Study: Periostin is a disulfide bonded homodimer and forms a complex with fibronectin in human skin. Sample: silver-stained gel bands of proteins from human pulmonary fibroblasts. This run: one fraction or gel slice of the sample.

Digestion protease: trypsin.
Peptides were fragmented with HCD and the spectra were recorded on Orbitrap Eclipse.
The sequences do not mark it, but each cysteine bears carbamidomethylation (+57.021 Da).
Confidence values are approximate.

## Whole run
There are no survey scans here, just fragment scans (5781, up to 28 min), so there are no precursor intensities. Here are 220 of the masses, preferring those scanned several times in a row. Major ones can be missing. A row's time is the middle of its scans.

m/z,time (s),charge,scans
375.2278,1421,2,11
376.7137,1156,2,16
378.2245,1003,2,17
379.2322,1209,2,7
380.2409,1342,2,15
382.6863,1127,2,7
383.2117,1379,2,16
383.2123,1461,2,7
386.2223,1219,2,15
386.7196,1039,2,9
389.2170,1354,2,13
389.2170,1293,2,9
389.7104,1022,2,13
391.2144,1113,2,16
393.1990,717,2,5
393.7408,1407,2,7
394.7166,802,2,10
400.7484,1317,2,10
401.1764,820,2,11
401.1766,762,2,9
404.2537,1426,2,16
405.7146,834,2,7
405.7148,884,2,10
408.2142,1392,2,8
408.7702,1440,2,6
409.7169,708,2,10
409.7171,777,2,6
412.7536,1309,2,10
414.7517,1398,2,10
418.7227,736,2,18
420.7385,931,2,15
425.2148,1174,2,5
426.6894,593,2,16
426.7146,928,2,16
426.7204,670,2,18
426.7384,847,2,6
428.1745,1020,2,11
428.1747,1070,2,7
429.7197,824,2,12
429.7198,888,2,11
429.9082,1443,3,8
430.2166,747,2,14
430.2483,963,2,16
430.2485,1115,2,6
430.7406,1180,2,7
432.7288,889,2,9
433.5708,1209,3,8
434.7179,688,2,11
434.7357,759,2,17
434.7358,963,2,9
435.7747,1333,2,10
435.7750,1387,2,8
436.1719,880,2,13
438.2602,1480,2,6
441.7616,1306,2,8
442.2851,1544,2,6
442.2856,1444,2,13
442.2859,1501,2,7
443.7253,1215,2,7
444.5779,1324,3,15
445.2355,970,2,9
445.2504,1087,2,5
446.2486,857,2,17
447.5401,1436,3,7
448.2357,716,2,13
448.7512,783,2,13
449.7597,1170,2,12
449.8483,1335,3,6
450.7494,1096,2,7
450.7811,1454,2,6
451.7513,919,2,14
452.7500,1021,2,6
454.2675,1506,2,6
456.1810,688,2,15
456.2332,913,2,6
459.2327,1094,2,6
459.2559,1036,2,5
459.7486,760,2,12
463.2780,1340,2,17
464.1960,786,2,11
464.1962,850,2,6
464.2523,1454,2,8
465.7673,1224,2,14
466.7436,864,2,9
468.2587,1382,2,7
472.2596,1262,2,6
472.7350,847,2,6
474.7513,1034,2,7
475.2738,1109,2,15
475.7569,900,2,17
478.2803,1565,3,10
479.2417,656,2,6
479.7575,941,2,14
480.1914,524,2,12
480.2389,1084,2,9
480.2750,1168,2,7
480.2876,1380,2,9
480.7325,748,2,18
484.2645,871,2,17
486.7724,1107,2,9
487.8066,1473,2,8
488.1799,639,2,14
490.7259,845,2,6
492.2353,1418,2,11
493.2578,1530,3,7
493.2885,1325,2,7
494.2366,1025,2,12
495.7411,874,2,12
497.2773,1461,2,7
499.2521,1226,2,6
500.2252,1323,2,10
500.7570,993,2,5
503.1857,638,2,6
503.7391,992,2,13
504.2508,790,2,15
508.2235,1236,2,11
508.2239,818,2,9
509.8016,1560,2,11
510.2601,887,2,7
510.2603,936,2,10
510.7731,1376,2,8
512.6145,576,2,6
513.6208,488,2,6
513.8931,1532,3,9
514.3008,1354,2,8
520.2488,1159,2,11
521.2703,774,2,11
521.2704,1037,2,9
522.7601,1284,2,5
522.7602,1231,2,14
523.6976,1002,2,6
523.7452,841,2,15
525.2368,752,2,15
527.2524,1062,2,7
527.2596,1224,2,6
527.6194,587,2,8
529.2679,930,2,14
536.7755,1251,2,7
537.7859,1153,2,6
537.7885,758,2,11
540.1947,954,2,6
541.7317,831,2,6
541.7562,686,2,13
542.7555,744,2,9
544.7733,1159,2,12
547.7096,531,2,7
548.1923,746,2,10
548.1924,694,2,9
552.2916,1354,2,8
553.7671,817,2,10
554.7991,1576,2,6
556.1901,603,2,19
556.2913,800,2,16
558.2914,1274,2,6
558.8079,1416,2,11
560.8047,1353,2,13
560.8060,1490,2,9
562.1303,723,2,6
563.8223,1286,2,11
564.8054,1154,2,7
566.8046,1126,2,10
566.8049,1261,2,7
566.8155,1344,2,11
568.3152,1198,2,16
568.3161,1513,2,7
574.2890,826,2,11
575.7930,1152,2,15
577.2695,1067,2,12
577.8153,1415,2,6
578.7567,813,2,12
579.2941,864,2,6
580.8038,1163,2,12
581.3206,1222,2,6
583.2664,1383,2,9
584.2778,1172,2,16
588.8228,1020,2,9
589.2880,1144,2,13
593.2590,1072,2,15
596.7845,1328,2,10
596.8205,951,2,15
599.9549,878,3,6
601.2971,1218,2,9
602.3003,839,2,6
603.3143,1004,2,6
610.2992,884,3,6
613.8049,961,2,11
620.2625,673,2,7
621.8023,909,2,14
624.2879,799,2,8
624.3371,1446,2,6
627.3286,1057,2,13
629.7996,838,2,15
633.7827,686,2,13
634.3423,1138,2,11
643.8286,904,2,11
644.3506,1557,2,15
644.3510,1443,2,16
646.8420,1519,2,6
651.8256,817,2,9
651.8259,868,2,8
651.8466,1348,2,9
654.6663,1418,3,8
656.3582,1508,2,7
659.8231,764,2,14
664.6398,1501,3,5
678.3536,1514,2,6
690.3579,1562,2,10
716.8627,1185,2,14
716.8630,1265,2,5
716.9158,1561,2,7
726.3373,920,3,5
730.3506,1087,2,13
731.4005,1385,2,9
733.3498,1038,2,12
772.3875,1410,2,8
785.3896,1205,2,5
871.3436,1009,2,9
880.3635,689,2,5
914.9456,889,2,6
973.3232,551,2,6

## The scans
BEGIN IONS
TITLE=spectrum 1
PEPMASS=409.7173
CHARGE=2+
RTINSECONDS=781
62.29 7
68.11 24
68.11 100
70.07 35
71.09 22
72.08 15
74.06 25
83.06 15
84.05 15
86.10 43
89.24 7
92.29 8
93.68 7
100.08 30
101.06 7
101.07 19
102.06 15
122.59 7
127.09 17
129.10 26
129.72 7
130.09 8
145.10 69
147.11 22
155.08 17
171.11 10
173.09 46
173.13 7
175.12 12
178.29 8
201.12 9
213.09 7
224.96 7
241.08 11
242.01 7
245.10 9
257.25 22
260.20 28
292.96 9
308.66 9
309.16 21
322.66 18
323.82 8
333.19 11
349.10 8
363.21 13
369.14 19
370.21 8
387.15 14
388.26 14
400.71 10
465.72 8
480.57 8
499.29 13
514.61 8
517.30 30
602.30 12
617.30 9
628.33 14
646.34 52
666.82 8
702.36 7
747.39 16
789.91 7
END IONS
Match: ATEEQLK (0.99)
Source protein: Albumin (ALB, P02769, Bos taurus) (or a close relative), a common contaminant
Peak labels: {"a2": 145.10, "y5": 646.34, "b2": 173.09, "immonium L/I": 86.10, "y4": 517.30, "y2": 260.20, "y1-H2O": 129.10, "immonium T": 74.06, "y1": 147.11, "immonium Q": 101.07, "int. EEQ-H2O": 369.14, "b2-H2O": 155.08, "y6": 747.39, "immonium E-H2O": 84.05, "immonium E": 102.06, "y5-H2O": 628.33, "y3": 388.26, "int. EEQ": 387.15, "y4-H2O": 499.29, "precursor-H2O(2+)": 400.71, "y1-NH3": 130.09}

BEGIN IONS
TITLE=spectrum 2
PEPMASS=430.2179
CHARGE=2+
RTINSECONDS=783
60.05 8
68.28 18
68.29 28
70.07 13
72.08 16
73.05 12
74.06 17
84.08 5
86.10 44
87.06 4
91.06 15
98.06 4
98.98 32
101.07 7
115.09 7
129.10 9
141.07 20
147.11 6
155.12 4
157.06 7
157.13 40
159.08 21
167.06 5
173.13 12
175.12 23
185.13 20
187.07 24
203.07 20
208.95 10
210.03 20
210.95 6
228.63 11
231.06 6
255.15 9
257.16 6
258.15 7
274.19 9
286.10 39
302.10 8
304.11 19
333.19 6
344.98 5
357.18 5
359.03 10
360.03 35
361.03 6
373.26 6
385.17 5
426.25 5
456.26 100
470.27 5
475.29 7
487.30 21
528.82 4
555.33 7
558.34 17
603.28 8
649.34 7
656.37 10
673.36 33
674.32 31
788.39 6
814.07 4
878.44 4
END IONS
Match: ADDANVVR (0.99)
Source protein: Collagen alpha-1(I) chain (COL1A1, P02452)
Peak labels: {"y6": 673.36, "b2": 187.07, "y1": 175.12, "y4": 487.30, "a2": 159.08, "y5": 558.34, "immonium V": 72.08, "y2": 274.19, "b3": 302.10, "y2-NH3": 257.16, "y7": 788.39, "y3": 373.26, "immonium N": 87.06}
Likely also present: SDTVPSPR/2 at m/z 429.72, with b2 203.07, b3 304.11, y4 456.26, y5 555.33, y6 656.37

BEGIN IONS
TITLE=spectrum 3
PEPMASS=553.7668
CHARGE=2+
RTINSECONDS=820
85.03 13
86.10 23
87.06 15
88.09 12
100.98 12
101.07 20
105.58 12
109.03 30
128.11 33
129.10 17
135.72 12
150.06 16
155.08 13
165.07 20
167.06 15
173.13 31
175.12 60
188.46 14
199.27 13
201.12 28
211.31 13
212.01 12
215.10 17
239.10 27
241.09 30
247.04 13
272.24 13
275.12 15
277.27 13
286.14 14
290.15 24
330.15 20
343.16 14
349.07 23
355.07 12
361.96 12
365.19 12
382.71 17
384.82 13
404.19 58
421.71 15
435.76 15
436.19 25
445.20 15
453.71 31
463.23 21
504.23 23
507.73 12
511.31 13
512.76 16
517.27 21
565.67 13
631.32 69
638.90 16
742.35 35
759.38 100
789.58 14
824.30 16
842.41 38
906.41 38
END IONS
Match: VTM(ox)QNLNDR (0.99)
Source protein: Keratin, type I cytoskeletal 10 (KRT10, P13645) (or a close relative), a common contaminant
Peak labels: {"y6": 759.38, "y5": 631.32, "y1": 175.12, "y3": 404.19, "y7": 906.41, "y7-CH4SO": 842.41, "y6-NH3": 742.35, "a2": 173.13, "y7(2+)": 453.71, "b2": 201.12, "y2": 290.15, "y8(2+)": 504.23, "immonium L/I": 86.10, "y4": 517.27, "immonium Q": 101.07, "b3-H2O": 330.15, "y7-CH4SO(2+)": 421.71, "y7-NH3(2+)": 445.20, "immonium N": 87.06, "int. LND": 343.16}

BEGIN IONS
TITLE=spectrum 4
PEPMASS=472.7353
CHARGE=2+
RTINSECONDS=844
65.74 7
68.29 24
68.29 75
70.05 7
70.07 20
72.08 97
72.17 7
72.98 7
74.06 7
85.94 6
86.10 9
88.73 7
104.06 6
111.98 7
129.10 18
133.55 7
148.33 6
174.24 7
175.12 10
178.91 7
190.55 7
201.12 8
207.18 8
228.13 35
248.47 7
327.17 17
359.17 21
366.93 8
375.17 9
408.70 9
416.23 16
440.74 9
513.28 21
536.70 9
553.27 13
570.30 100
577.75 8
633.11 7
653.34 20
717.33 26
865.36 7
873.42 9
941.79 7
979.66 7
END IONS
Match: AGVM(ox)GPPGSR (0.99)
Source protein: Collagen alpha-2(I) chain (COL1A2, P08123)
Peak labels: {"y6": 570.30, "immonium V": 72.08, "b3": 228.13, "y7": 717.33, "y5": 513.28, "y7(2+)": 359.17, "immonium P": 70.07, "y7-CH4SO": 653.34, "y7-CH4SO(2+)": 327.17, "y4": 416.23, "y6-NH3": 553.27, "y1": 175.12, "precursor-CH4SO(2+)": 440.74, "b4": 375.17, "y9": 873.42, "y8(2+)": 408.70}

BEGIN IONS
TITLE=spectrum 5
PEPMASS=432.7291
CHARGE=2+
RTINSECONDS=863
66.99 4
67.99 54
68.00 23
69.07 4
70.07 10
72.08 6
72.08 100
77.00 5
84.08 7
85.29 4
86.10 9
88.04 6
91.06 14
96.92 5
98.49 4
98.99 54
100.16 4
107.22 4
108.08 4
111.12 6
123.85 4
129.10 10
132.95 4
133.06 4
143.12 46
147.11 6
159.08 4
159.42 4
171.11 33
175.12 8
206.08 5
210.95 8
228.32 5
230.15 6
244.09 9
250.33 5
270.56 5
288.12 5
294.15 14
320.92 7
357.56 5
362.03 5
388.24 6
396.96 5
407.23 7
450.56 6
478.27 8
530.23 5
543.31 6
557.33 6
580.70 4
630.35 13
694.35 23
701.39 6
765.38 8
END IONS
Match: VASEALM(ox)K (0.99)
Source protein: Periostin (POSTN, Q15063)
Peak labels: {"immonium V": 72.08, "a2": 143.12, "b2": 171.11, "y6": 694.35, "y2": 294.15, "y6-CH4SO": 630.35, "y1-H2O": 129.10, "immonium L/I": 86.10, "y7": 765.38, "y4": 478.27, "y3": 407.23, "immonium K-NH3": 84.08, "y1": 147.11, "y7-CH4SO": 701.39, "a3": 230.15, "y5-CH4SO": 543.31, "int. ASE": 288.12, "int. AS": 159.08}

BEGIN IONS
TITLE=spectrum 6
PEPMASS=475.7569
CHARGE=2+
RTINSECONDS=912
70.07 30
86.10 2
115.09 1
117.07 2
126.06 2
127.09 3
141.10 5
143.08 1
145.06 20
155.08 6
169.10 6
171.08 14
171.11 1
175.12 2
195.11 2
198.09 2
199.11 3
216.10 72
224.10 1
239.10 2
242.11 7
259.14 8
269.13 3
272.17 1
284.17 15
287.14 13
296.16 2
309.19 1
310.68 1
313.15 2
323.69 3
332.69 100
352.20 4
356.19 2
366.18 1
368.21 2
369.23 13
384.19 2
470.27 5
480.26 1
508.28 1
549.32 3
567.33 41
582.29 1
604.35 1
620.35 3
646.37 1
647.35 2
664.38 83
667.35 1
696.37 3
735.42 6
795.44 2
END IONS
Match: SGAAPPTPPR (0.99)
Source protein: Latent-transforming growth factor beta-binding protein 2 (LTBP2, Q14767)
Peak labels: {"y6(2+)": 332.69, "y6": 664.38, "b3": 216.10, "y5": 567.33, "immonium P": 70.07, "b2": 145.06, "y5(2+)": 284.17, "b4": 287.14, "y3": 369.23, "a4": 259.14, "y7": 735.42, "int. AP": 169.10, "y4": 470.27, "int. AP-CO": 141.10, "y3-NH3": 352.20, "int. PT": 199.11, "y6-H2O(2+)": 323.69, "y5-H2O": 549.32, "b4-H2O": 269.13, "y6-NH3": 647.35, "int. PPT": 296.16, "y1": 175.12, "b3-H2O": 198.09, "b5": 384.19, "y7(2+)": 368.21, "int. PP": 195.11, "a2": 117.07, "a5": 356.19, "int. AA": 143.08, "int. AA-CO": 115.09, "b5-H2O": 366.18, "y2": 272.17, "int. PT-CO": 171.11, "y6-H2O": 646.37, "b7": 582.29}

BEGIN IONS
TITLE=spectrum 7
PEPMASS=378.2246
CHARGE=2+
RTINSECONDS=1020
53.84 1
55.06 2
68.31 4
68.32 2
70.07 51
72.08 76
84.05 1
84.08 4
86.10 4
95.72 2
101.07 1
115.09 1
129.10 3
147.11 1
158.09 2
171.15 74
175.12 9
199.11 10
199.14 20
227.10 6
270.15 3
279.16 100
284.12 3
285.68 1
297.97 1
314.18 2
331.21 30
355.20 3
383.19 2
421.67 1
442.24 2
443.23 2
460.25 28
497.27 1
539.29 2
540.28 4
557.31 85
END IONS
Match: VVPEGVR (0.98)
Source protein: Complement C3 (C3, Q2UVX4, Bos taurus), a common contaminant
Peak labels: {"y5(2+)": 279.16, "y5": 557.31, "immonium V": 72.08, "a2": 171.15, "immonium P": 70.07, "y3": 331.21, "y4": 460.25, "b2": 199.14, "int. PE-CO": 199.11, "y1": 175.12, "int. PE": 227.10, "y5-NH3": 540.28, "int. PEG": 284.12, "y5-H2O(2+)": 270.15, "y1-NH3": 158.09, "y5-H2O": 539.29, "y3-NH3": 314.18, "int. VPEG": 383.19, "y4-H2O": 442.24, "y4-NH3": 443.23, "immonium E-H2O": 84.05}

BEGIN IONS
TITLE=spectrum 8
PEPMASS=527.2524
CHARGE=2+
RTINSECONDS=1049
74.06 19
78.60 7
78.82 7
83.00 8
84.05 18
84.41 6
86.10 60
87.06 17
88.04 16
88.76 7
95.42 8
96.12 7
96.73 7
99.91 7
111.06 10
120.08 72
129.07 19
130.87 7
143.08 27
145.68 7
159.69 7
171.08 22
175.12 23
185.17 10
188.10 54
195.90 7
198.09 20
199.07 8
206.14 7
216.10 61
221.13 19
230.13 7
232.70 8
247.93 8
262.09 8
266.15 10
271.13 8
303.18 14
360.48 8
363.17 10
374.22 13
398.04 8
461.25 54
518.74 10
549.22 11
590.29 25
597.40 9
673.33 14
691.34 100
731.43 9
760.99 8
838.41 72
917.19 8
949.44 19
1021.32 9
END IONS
Match: NTFTESAGAR (0.99)
Source protein: Collagen alpha-1(XII) chain (COL12A1, Q99715)
Peak labels: {"y7": 691.34, "immonium F": 120.08, "y8": 838.41, "b2": 216.10, "y5": 461.25, "a2": 188.10, "y6": 590.29, "y1": 175.12, "b2-H2O": 198.09, "immonium T": 74.06, "int. AG": 129.07, "immonium E-H2O": 84.05, "a1": 87.06, "y3": 303.18, "y7-H2O": 673.33, "y4": 374.22, "precursor-NH3(2+)": 518.74, "b3": 363.17, "b2-NH3": 199.07}

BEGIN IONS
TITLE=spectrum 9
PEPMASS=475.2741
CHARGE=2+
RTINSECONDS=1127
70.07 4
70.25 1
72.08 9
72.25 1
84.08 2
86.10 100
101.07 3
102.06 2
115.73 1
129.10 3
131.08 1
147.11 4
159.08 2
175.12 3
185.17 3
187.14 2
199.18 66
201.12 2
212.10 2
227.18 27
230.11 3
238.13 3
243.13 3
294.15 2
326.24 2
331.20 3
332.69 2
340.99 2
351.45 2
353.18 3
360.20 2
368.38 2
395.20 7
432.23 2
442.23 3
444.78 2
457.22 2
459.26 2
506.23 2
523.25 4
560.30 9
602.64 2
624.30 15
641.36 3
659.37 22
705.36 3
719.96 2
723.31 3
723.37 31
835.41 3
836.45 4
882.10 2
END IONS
Match: LIVTQTM(ox)K (0.99)
Source protein: Beta-lactoglobulin (LGB, P02754, Bos taurus), a common contaminant
Peak labels: {"immonium L/I": 86.10, "a2": 199.18, "y6": 723.37, "b2": 227.18, "y6-CH4SO": 659.37, "y5": 624.30, "y5-CH4SO": 560.30, "immonium V": 72.08, "y3": 395.20, "y7": 836.45, "y4": 523.25, "y1": 147.11, "y1-H2O": 129.10, "y3-CH4SO": 331.20, "y6-H2O": 705.36, "immonium Q": 101.07, "int. TQ": 230.11, "y6-H2O(2+)": 353.18, "y4-CH4SO": 459.26, "y2": 294.15, "immonium K-NH3": 84.08, "b3": 326.24, "int. VT": 201.12, "y4-NH3": 506.23, "int. TQ-H2O": 212.10}

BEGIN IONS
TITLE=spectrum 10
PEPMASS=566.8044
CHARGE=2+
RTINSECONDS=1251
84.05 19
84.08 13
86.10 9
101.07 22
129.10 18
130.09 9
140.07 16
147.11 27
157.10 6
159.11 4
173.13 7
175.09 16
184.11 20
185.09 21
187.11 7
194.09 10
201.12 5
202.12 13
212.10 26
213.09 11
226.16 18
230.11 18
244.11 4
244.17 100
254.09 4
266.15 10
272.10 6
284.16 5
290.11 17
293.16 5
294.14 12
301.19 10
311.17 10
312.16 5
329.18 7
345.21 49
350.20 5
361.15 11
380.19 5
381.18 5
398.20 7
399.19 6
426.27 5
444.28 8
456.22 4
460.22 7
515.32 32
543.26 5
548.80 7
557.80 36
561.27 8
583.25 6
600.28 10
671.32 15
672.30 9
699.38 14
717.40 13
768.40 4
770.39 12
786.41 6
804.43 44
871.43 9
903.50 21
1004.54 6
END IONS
Match: QTVSW(ox)AVTPK (0.90)
Source protein: Alpha-2-macroglobulin (A2M, Q7SIH1, Bos taurus), a common contaminant
Peak labels: {"y2": 244.17, "y3": 345.21, "y7": 804.43, "precursor-H2O(2+)": 557.80, "y5": 515.32, "y1": 147.11, "b2-H2O": 212.10, "a1": 101.07, "y8": 903.50, "immonium Q-NH3": 84.05, "y2-H2O": 226.16, "y1-H2O": 129.10, "b2": 230.11, "int. SW(ox)": 290.11, "b6-H2O": 671.32, "y6-H2O": 699.38, "a2": 202.12, "immonium K-NH3": 84.08, "y6": 717.40, "b7-H2O": 770.39, "int. SW(ox)A": 361.15, "b2-NH3": 213.09, "a3": 301.19, "b5-H2O": 600.28, "b3-H2O": 311.17, "b6-NH3": 672.30, "y1-NH3": 130.09, "b8-H2O": 871.43, "y4": 444.28, "b3": 329.18, "b4-H2O": 398.20, "int. VS": 187.11, "int. TV-CO": 173.13, "int. VSW(ox)A": 460.22, "y9": 1004.54, "int. SW(ox)-H2O": 272.10, "y7-H2O": 786.41, "b4-NH3": 399.19, "b3-NH3": 312.16, "y4-H2O": 426.27, "y6-H2O(2+)": 350.20, "int. TV": 201.12, "int. VS-CO": 159.11}

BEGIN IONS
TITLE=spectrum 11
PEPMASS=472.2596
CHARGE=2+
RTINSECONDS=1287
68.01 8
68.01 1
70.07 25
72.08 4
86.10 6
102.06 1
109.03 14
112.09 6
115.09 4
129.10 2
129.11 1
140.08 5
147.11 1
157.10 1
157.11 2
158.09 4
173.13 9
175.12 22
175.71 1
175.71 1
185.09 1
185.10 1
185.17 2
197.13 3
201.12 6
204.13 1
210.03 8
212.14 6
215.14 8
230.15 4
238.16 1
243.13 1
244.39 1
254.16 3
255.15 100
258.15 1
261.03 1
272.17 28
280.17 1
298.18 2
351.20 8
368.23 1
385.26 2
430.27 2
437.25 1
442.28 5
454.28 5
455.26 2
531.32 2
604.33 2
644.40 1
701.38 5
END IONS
Match: ELPSLEQK (0.85); alternatively another sequence or form (0.15)
Source protein: Collagen alpha-3(VI) chain (COL6A3, P12111)
Peak labels: {"immonium P": 70.07, "y6(2+)": 351.20, "a2": 215.14, "immonium L/I": 86.10, "y6": 701.38, "y5": 604.33, "y1-H2O": 129.10, "b2": 243.13, "a1": 102.06, "y1": 147.11, "y2-NH3": 258.15}

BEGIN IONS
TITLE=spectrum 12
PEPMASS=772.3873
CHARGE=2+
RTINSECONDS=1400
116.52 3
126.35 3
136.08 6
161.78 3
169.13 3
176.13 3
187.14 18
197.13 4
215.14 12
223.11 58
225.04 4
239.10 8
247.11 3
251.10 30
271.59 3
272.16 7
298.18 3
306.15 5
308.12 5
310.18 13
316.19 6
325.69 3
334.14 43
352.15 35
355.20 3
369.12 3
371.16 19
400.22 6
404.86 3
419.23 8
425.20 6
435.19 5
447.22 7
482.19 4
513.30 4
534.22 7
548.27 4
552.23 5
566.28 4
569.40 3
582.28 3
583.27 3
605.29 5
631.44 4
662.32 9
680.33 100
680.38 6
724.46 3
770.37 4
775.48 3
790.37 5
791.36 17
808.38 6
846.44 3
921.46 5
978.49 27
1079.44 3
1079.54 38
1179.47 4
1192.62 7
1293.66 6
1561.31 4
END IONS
Match: SYTITGLQPGTDYK (0.99)
Source protein: Fibronectin (FN1, P02751)
Peak labels: {"y6": 680.33, "a2": 223.11, "b3-H2O": 334.14, "y10": 1079.54, "b3": 352.15, "b2": 251.10, "y9": 978.49, "int. PGTD": 371.16, "int. TI-CO": 187.14, "y7-NH3": 791.36, "y2": 310.18, "int. TI": 215.14, "y6-H2O": 662.32, "y11": 1192.62, "int. PGTDY": 534.22, "int. ITG": 272.16, "b4-H2O": 447.22, "y12": 1293.66, "immonium Y": 136.08, "y3": 425.20, "int. TGLQ": 400.22, "int. TIT": 316.19, "y7": 808.38, "b6-H2O": 605.29, "y7-H2O": 790.37, "b5": 566.28, "int. TI-H2O": 197.13, "b5-H2O": 548.27, "int. TIT-H2O": 298.18, "b8-H2O": 846.44, "y5": 583.27}

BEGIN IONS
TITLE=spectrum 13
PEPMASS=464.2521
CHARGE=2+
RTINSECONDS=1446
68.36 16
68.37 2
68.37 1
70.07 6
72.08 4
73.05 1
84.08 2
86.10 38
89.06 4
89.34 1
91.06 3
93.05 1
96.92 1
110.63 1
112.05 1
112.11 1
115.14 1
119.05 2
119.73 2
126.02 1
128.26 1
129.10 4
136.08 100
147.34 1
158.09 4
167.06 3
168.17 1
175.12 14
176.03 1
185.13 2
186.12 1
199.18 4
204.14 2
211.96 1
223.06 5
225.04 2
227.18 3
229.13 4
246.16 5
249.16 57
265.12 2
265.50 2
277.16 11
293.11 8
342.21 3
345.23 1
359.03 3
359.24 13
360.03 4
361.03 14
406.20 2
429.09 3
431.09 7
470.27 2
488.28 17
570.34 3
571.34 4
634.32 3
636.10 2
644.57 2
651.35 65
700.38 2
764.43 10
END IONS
Match: YLYEIAR (0.99)
Source protein: Albumin (ALB, P02768)
Peak labels: {"immonium Y": 136.08, "y5": 651.35, "a2": 249.16, "immonium L/I": 86.10, "y4": 488.28, "y1": 175.12, "y3": 359.24, "b2": 277.16, "y6": 764.43, "int. YE": 293.11, "y2": 246.16, "y1-NH3": 158.09, "y2-NH3": 229.13, "y5-NH3": 634.32, "y3-NH3": 342.21, "int. LYE": 406.20, "y4-H2O": 470.27, "int. YE-CO": 265.12, "int. IA": 185.13}

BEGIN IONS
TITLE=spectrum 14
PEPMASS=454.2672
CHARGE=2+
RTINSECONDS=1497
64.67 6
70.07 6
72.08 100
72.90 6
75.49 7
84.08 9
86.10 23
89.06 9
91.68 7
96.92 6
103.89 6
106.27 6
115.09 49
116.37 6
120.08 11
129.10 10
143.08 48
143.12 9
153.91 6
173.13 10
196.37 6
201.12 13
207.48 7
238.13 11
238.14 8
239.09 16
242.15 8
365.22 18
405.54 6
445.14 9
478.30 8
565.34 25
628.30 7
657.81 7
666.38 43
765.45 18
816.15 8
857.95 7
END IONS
Match: AAVTSLFAK (0.99)
Source protein: Hemoglobin fetal subunit beta (P02081, Bos taurus) (or a close relative), a common contaminant
Peak labels: {"immonium V": 72.08, "a2": 115.09, "b2": 143.08, "y6": 666.38, "y5": 565.34, "immonium L/I": 86.10, "y7": 765.45, "y3": 365.22, "y2-NH3": 201.12, "immonium F": 120.08, "y1-H2O": 129.10, "immonium K-NH3": 84.08, "y4": 478.30, "b3": 242.15}

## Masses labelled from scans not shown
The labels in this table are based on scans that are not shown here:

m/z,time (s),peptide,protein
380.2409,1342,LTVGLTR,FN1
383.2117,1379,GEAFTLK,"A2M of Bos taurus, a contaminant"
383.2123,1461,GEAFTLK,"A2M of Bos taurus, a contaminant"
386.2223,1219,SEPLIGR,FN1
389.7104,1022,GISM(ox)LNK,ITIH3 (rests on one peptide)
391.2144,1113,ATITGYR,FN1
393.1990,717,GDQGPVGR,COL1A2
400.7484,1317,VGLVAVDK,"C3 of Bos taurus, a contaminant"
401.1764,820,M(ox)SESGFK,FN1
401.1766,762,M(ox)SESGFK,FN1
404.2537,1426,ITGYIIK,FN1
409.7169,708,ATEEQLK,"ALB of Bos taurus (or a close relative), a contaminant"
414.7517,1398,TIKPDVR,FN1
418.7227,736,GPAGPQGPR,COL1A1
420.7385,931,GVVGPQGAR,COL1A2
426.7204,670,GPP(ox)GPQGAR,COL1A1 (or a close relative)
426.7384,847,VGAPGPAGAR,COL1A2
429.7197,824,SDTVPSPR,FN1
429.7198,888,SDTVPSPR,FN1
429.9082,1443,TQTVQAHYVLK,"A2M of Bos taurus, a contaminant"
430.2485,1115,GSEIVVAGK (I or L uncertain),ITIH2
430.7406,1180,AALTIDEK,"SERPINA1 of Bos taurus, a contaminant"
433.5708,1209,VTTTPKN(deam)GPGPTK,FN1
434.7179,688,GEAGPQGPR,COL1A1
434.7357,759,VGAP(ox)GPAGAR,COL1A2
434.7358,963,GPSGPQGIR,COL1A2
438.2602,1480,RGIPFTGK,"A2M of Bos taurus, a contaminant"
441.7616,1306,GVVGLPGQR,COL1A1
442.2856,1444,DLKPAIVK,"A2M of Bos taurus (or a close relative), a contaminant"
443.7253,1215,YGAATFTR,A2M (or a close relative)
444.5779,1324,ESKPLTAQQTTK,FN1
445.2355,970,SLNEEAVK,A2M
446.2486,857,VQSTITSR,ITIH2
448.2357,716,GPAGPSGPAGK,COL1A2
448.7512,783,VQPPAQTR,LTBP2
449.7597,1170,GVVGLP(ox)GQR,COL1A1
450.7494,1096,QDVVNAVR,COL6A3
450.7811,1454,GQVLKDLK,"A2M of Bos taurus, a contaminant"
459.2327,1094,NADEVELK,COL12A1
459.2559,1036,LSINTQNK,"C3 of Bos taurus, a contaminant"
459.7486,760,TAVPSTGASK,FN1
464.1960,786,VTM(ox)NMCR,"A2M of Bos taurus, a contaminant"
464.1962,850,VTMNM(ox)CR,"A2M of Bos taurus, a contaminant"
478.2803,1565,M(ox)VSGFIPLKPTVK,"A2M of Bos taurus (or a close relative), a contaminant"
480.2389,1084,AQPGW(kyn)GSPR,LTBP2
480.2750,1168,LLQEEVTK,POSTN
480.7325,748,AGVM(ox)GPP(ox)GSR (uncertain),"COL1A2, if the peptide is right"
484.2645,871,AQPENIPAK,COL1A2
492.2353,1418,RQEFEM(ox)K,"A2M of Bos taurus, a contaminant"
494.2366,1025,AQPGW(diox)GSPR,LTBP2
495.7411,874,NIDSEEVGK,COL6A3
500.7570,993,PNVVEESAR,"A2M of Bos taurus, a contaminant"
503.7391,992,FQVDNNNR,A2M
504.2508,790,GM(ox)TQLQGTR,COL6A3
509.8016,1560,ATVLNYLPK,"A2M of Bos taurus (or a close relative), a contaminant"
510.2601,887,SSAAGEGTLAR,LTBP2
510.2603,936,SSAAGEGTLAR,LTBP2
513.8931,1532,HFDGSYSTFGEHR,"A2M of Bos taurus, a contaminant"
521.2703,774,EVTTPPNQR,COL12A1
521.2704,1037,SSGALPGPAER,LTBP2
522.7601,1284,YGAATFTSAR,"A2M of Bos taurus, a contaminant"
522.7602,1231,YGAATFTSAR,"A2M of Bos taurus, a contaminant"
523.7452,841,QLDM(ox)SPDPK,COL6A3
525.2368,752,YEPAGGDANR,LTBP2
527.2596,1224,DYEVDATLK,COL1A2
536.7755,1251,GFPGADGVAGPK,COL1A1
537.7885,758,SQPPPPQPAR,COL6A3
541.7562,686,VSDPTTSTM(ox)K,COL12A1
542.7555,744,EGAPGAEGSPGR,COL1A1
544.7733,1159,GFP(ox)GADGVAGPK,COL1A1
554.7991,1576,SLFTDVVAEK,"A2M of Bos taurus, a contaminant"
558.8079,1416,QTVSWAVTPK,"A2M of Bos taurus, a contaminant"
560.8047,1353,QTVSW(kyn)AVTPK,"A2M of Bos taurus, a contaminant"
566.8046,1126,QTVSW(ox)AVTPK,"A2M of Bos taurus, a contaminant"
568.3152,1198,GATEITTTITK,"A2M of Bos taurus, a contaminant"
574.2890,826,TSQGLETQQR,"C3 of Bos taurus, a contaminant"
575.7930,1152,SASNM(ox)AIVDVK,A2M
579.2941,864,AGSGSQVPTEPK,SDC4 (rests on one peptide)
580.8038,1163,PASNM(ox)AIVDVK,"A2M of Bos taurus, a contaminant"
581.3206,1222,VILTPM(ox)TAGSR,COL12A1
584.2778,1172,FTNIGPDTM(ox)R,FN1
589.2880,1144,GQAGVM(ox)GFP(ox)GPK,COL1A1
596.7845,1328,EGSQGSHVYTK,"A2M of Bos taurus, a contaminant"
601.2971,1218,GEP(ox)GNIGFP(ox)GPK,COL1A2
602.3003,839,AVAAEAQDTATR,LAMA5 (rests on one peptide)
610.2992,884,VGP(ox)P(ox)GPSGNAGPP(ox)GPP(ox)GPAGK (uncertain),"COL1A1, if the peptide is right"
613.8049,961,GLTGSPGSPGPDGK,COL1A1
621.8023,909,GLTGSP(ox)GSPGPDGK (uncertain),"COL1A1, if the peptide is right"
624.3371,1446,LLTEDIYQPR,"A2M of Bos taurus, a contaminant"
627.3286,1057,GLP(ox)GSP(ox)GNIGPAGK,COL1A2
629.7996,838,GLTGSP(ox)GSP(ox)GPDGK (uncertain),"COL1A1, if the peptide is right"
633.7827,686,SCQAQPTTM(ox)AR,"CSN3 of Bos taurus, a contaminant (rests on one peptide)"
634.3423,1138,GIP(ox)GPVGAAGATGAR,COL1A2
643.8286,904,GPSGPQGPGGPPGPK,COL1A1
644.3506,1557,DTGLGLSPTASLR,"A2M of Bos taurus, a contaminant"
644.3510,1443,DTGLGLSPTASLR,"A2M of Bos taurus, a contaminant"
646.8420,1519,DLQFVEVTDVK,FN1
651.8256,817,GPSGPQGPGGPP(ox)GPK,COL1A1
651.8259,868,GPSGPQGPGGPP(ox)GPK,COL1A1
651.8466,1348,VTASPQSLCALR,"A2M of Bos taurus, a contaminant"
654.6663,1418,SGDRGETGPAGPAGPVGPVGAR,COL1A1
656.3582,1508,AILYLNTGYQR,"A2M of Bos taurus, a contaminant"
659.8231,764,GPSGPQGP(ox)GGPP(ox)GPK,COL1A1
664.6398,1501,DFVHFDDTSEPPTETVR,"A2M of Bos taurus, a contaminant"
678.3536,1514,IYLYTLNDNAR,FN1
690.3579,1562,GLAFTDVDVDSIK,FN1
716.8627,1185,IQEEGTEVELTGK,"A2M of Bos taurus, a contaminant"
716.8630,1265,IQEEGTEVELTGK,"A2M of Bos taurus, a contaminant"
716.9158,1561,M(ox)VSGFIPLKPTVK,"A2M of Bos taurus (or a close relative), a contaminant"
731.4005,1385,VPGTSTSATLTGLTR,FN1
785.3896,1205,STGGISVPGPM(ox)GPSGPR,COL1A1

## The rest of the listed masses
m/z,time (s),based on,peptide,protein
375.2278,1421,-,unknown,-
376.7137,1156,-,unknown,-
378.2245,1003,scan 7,VVPEGVR,"C3 of Bos taurus, a contaminant"
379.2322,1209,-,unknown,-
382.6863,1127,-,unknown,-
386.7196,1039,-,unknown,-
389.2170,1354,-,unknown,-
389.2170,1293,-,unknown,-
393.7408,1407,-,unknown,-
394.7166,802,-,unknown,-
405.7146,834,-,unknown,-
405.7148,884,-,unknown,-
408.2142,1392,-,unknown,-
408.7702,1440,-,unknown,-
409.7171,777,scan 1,ATEEQLK,"ALB of Bos taurus (or a close relative), a contaminant"
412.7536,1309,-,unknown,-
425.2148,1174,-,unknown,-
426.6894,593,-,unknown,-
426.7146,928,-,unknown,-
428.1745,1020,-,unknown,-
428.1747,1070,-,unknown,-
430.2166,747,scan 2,ADDANVVR,COL1A1
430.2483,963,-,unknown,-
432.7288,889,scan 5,VASEALM(ox)K,POSTN
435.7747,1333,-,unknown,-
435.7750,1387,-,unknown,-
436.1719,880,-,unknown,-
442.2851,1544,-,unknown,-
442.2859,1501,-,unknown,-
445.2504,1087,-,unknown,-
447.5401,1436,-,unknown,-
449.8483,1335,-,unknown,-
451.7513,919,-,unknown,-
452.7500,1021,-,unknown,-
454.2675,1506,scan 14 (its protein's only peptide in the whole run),AAVTSLFAK,"Hemoglobin fetal subunit beta (P02081) of Bos taurus (or a close relative), a contaminant (rests on one peptide)"
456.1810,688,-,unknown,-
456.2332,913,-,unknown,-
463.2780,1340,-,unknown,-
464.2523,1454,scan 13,YLYEIAR,ALB
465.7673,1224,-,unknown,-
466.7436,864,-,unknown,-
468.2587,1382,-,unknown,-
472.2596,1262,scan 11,ELPSLEQK,COL6A3
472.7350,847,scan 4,AGVM(ox)GPPGSR,COL1A2
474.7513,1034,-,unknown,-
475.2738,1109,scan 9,LIVTQTM(ox)K,"LGB of Bos taurus, a contaminant"
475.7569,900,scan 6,SGAAPPTPPR,LTBP2
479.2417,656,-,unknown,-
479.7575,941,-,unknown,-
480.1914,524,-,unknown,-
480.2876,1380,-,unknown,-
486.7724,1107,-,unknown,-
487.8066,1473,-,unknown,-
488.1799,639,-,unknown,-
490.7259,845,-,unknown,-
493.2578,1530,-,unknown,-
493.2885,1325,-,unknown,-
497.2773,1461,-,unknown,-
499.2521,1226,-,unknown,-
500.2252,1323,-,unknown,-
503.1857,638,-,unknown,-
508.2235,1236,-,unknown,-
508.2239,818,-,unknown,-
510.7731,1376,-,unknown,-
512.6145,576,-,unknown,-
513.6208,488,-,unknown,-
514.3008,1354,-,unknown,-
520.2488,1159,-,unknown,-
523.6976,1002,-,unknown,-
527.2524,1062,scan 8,NTFTESAGAR,COL12A1
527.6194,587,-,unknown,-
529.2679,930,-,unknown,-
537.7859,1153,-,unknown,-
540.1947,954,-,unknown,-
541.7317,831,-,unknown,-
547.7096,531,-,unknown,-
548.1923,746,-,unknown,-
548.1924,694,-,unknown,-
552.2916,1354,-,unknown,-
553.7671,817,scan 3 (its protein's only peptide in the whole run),VTM(ox)QNLNDR,"KRT10 (or a close relative), a contaminant (rests on one peptide)"
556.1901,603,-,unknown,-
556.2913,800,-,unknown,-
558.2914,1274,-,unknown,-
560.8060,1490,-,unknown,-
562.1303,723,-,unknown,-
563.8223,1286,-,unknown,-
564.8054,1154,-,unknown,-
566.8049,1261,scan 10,QTVSW(ox)AVTPK,"A2M of Bos taurus, a contaminant"
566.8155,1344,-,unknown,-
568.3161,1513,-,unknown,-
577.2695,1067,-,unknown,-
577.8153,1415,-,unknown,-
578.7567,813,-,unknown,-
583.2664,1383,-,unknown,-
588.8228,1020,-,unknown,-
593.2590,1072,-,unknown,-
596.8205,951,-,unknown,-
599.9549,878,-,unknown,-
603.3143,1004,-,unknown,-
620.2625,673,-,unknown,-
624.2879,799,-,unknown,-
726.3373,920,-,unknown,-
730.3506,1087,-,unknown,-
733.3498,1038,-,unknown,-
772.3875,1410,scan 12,SYTITGLQPGTDYK,FN1
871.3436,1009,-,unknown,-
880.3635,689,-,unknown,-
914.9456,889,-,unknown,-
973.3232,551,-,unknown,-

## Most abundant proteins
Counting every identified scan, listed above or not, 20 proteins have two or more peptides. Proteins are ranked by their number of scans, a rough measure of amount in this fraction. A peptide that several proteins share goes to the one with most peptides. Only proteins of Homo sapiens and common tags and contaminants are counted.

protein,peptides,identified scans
"Alpha-2-macroglobulin (A2M, Q7SIH1, Bos taurus), a common contaminant",42,728
"Fibronectin (FN1, P02751)",31,275
"Collagen alpha-1(I) chain (COL1A1, P02452)",19,189
"Trypsin (P00761, Sus scrofa), a common contaminant",2,149
"Collagen alpha-2(I) chain (COL1A2, P08123)",13,112
"Latent-transforming growth factor beta-binding protein 2 (LTBP2, Q14767)",9,111
"Alpha-2-macroglobulin (A2M, P01023)",11,59
"Inter-alpha-trypsin inhibitor heavy chain H2 (ITIH2, P19823)",6,56
"Collagen alpha-3(VI) chain (COL6A3, P12111)",10,52
"Collagen alpha-1(XII) chain (COL12A1, Q99715)",12,51
"Complement C3 (C3, Q2UVX4, Bos taurus), a common contaminant",6,50
"Albumin (ALB, P02769, Bos taurus), a common contaminant",6,40
"Alpha-2-HS-glycoprotein (AHSG, P12763, Bos taurus), a common contaminant",2,40
"Alpha-1-antiproteinase (SERPINA1, P34955, Bos taurus), a common contaminant",3,28
"Albumin (ALB, P02768)",3,21
"Periostin (POSTN, Q15063)",3,15
"Laminin subunit gamma-1 (LAMC1, P11047)",3,7
"Laminin subunit beta-1 (LAMB1, P07942)",2,5
"Beta-lactoglobulin (LGB, P02754, Bos taurus), a common contaminant",2,4
"Laminin subunit alpha-4 (LAMA4, Q16363)",2,3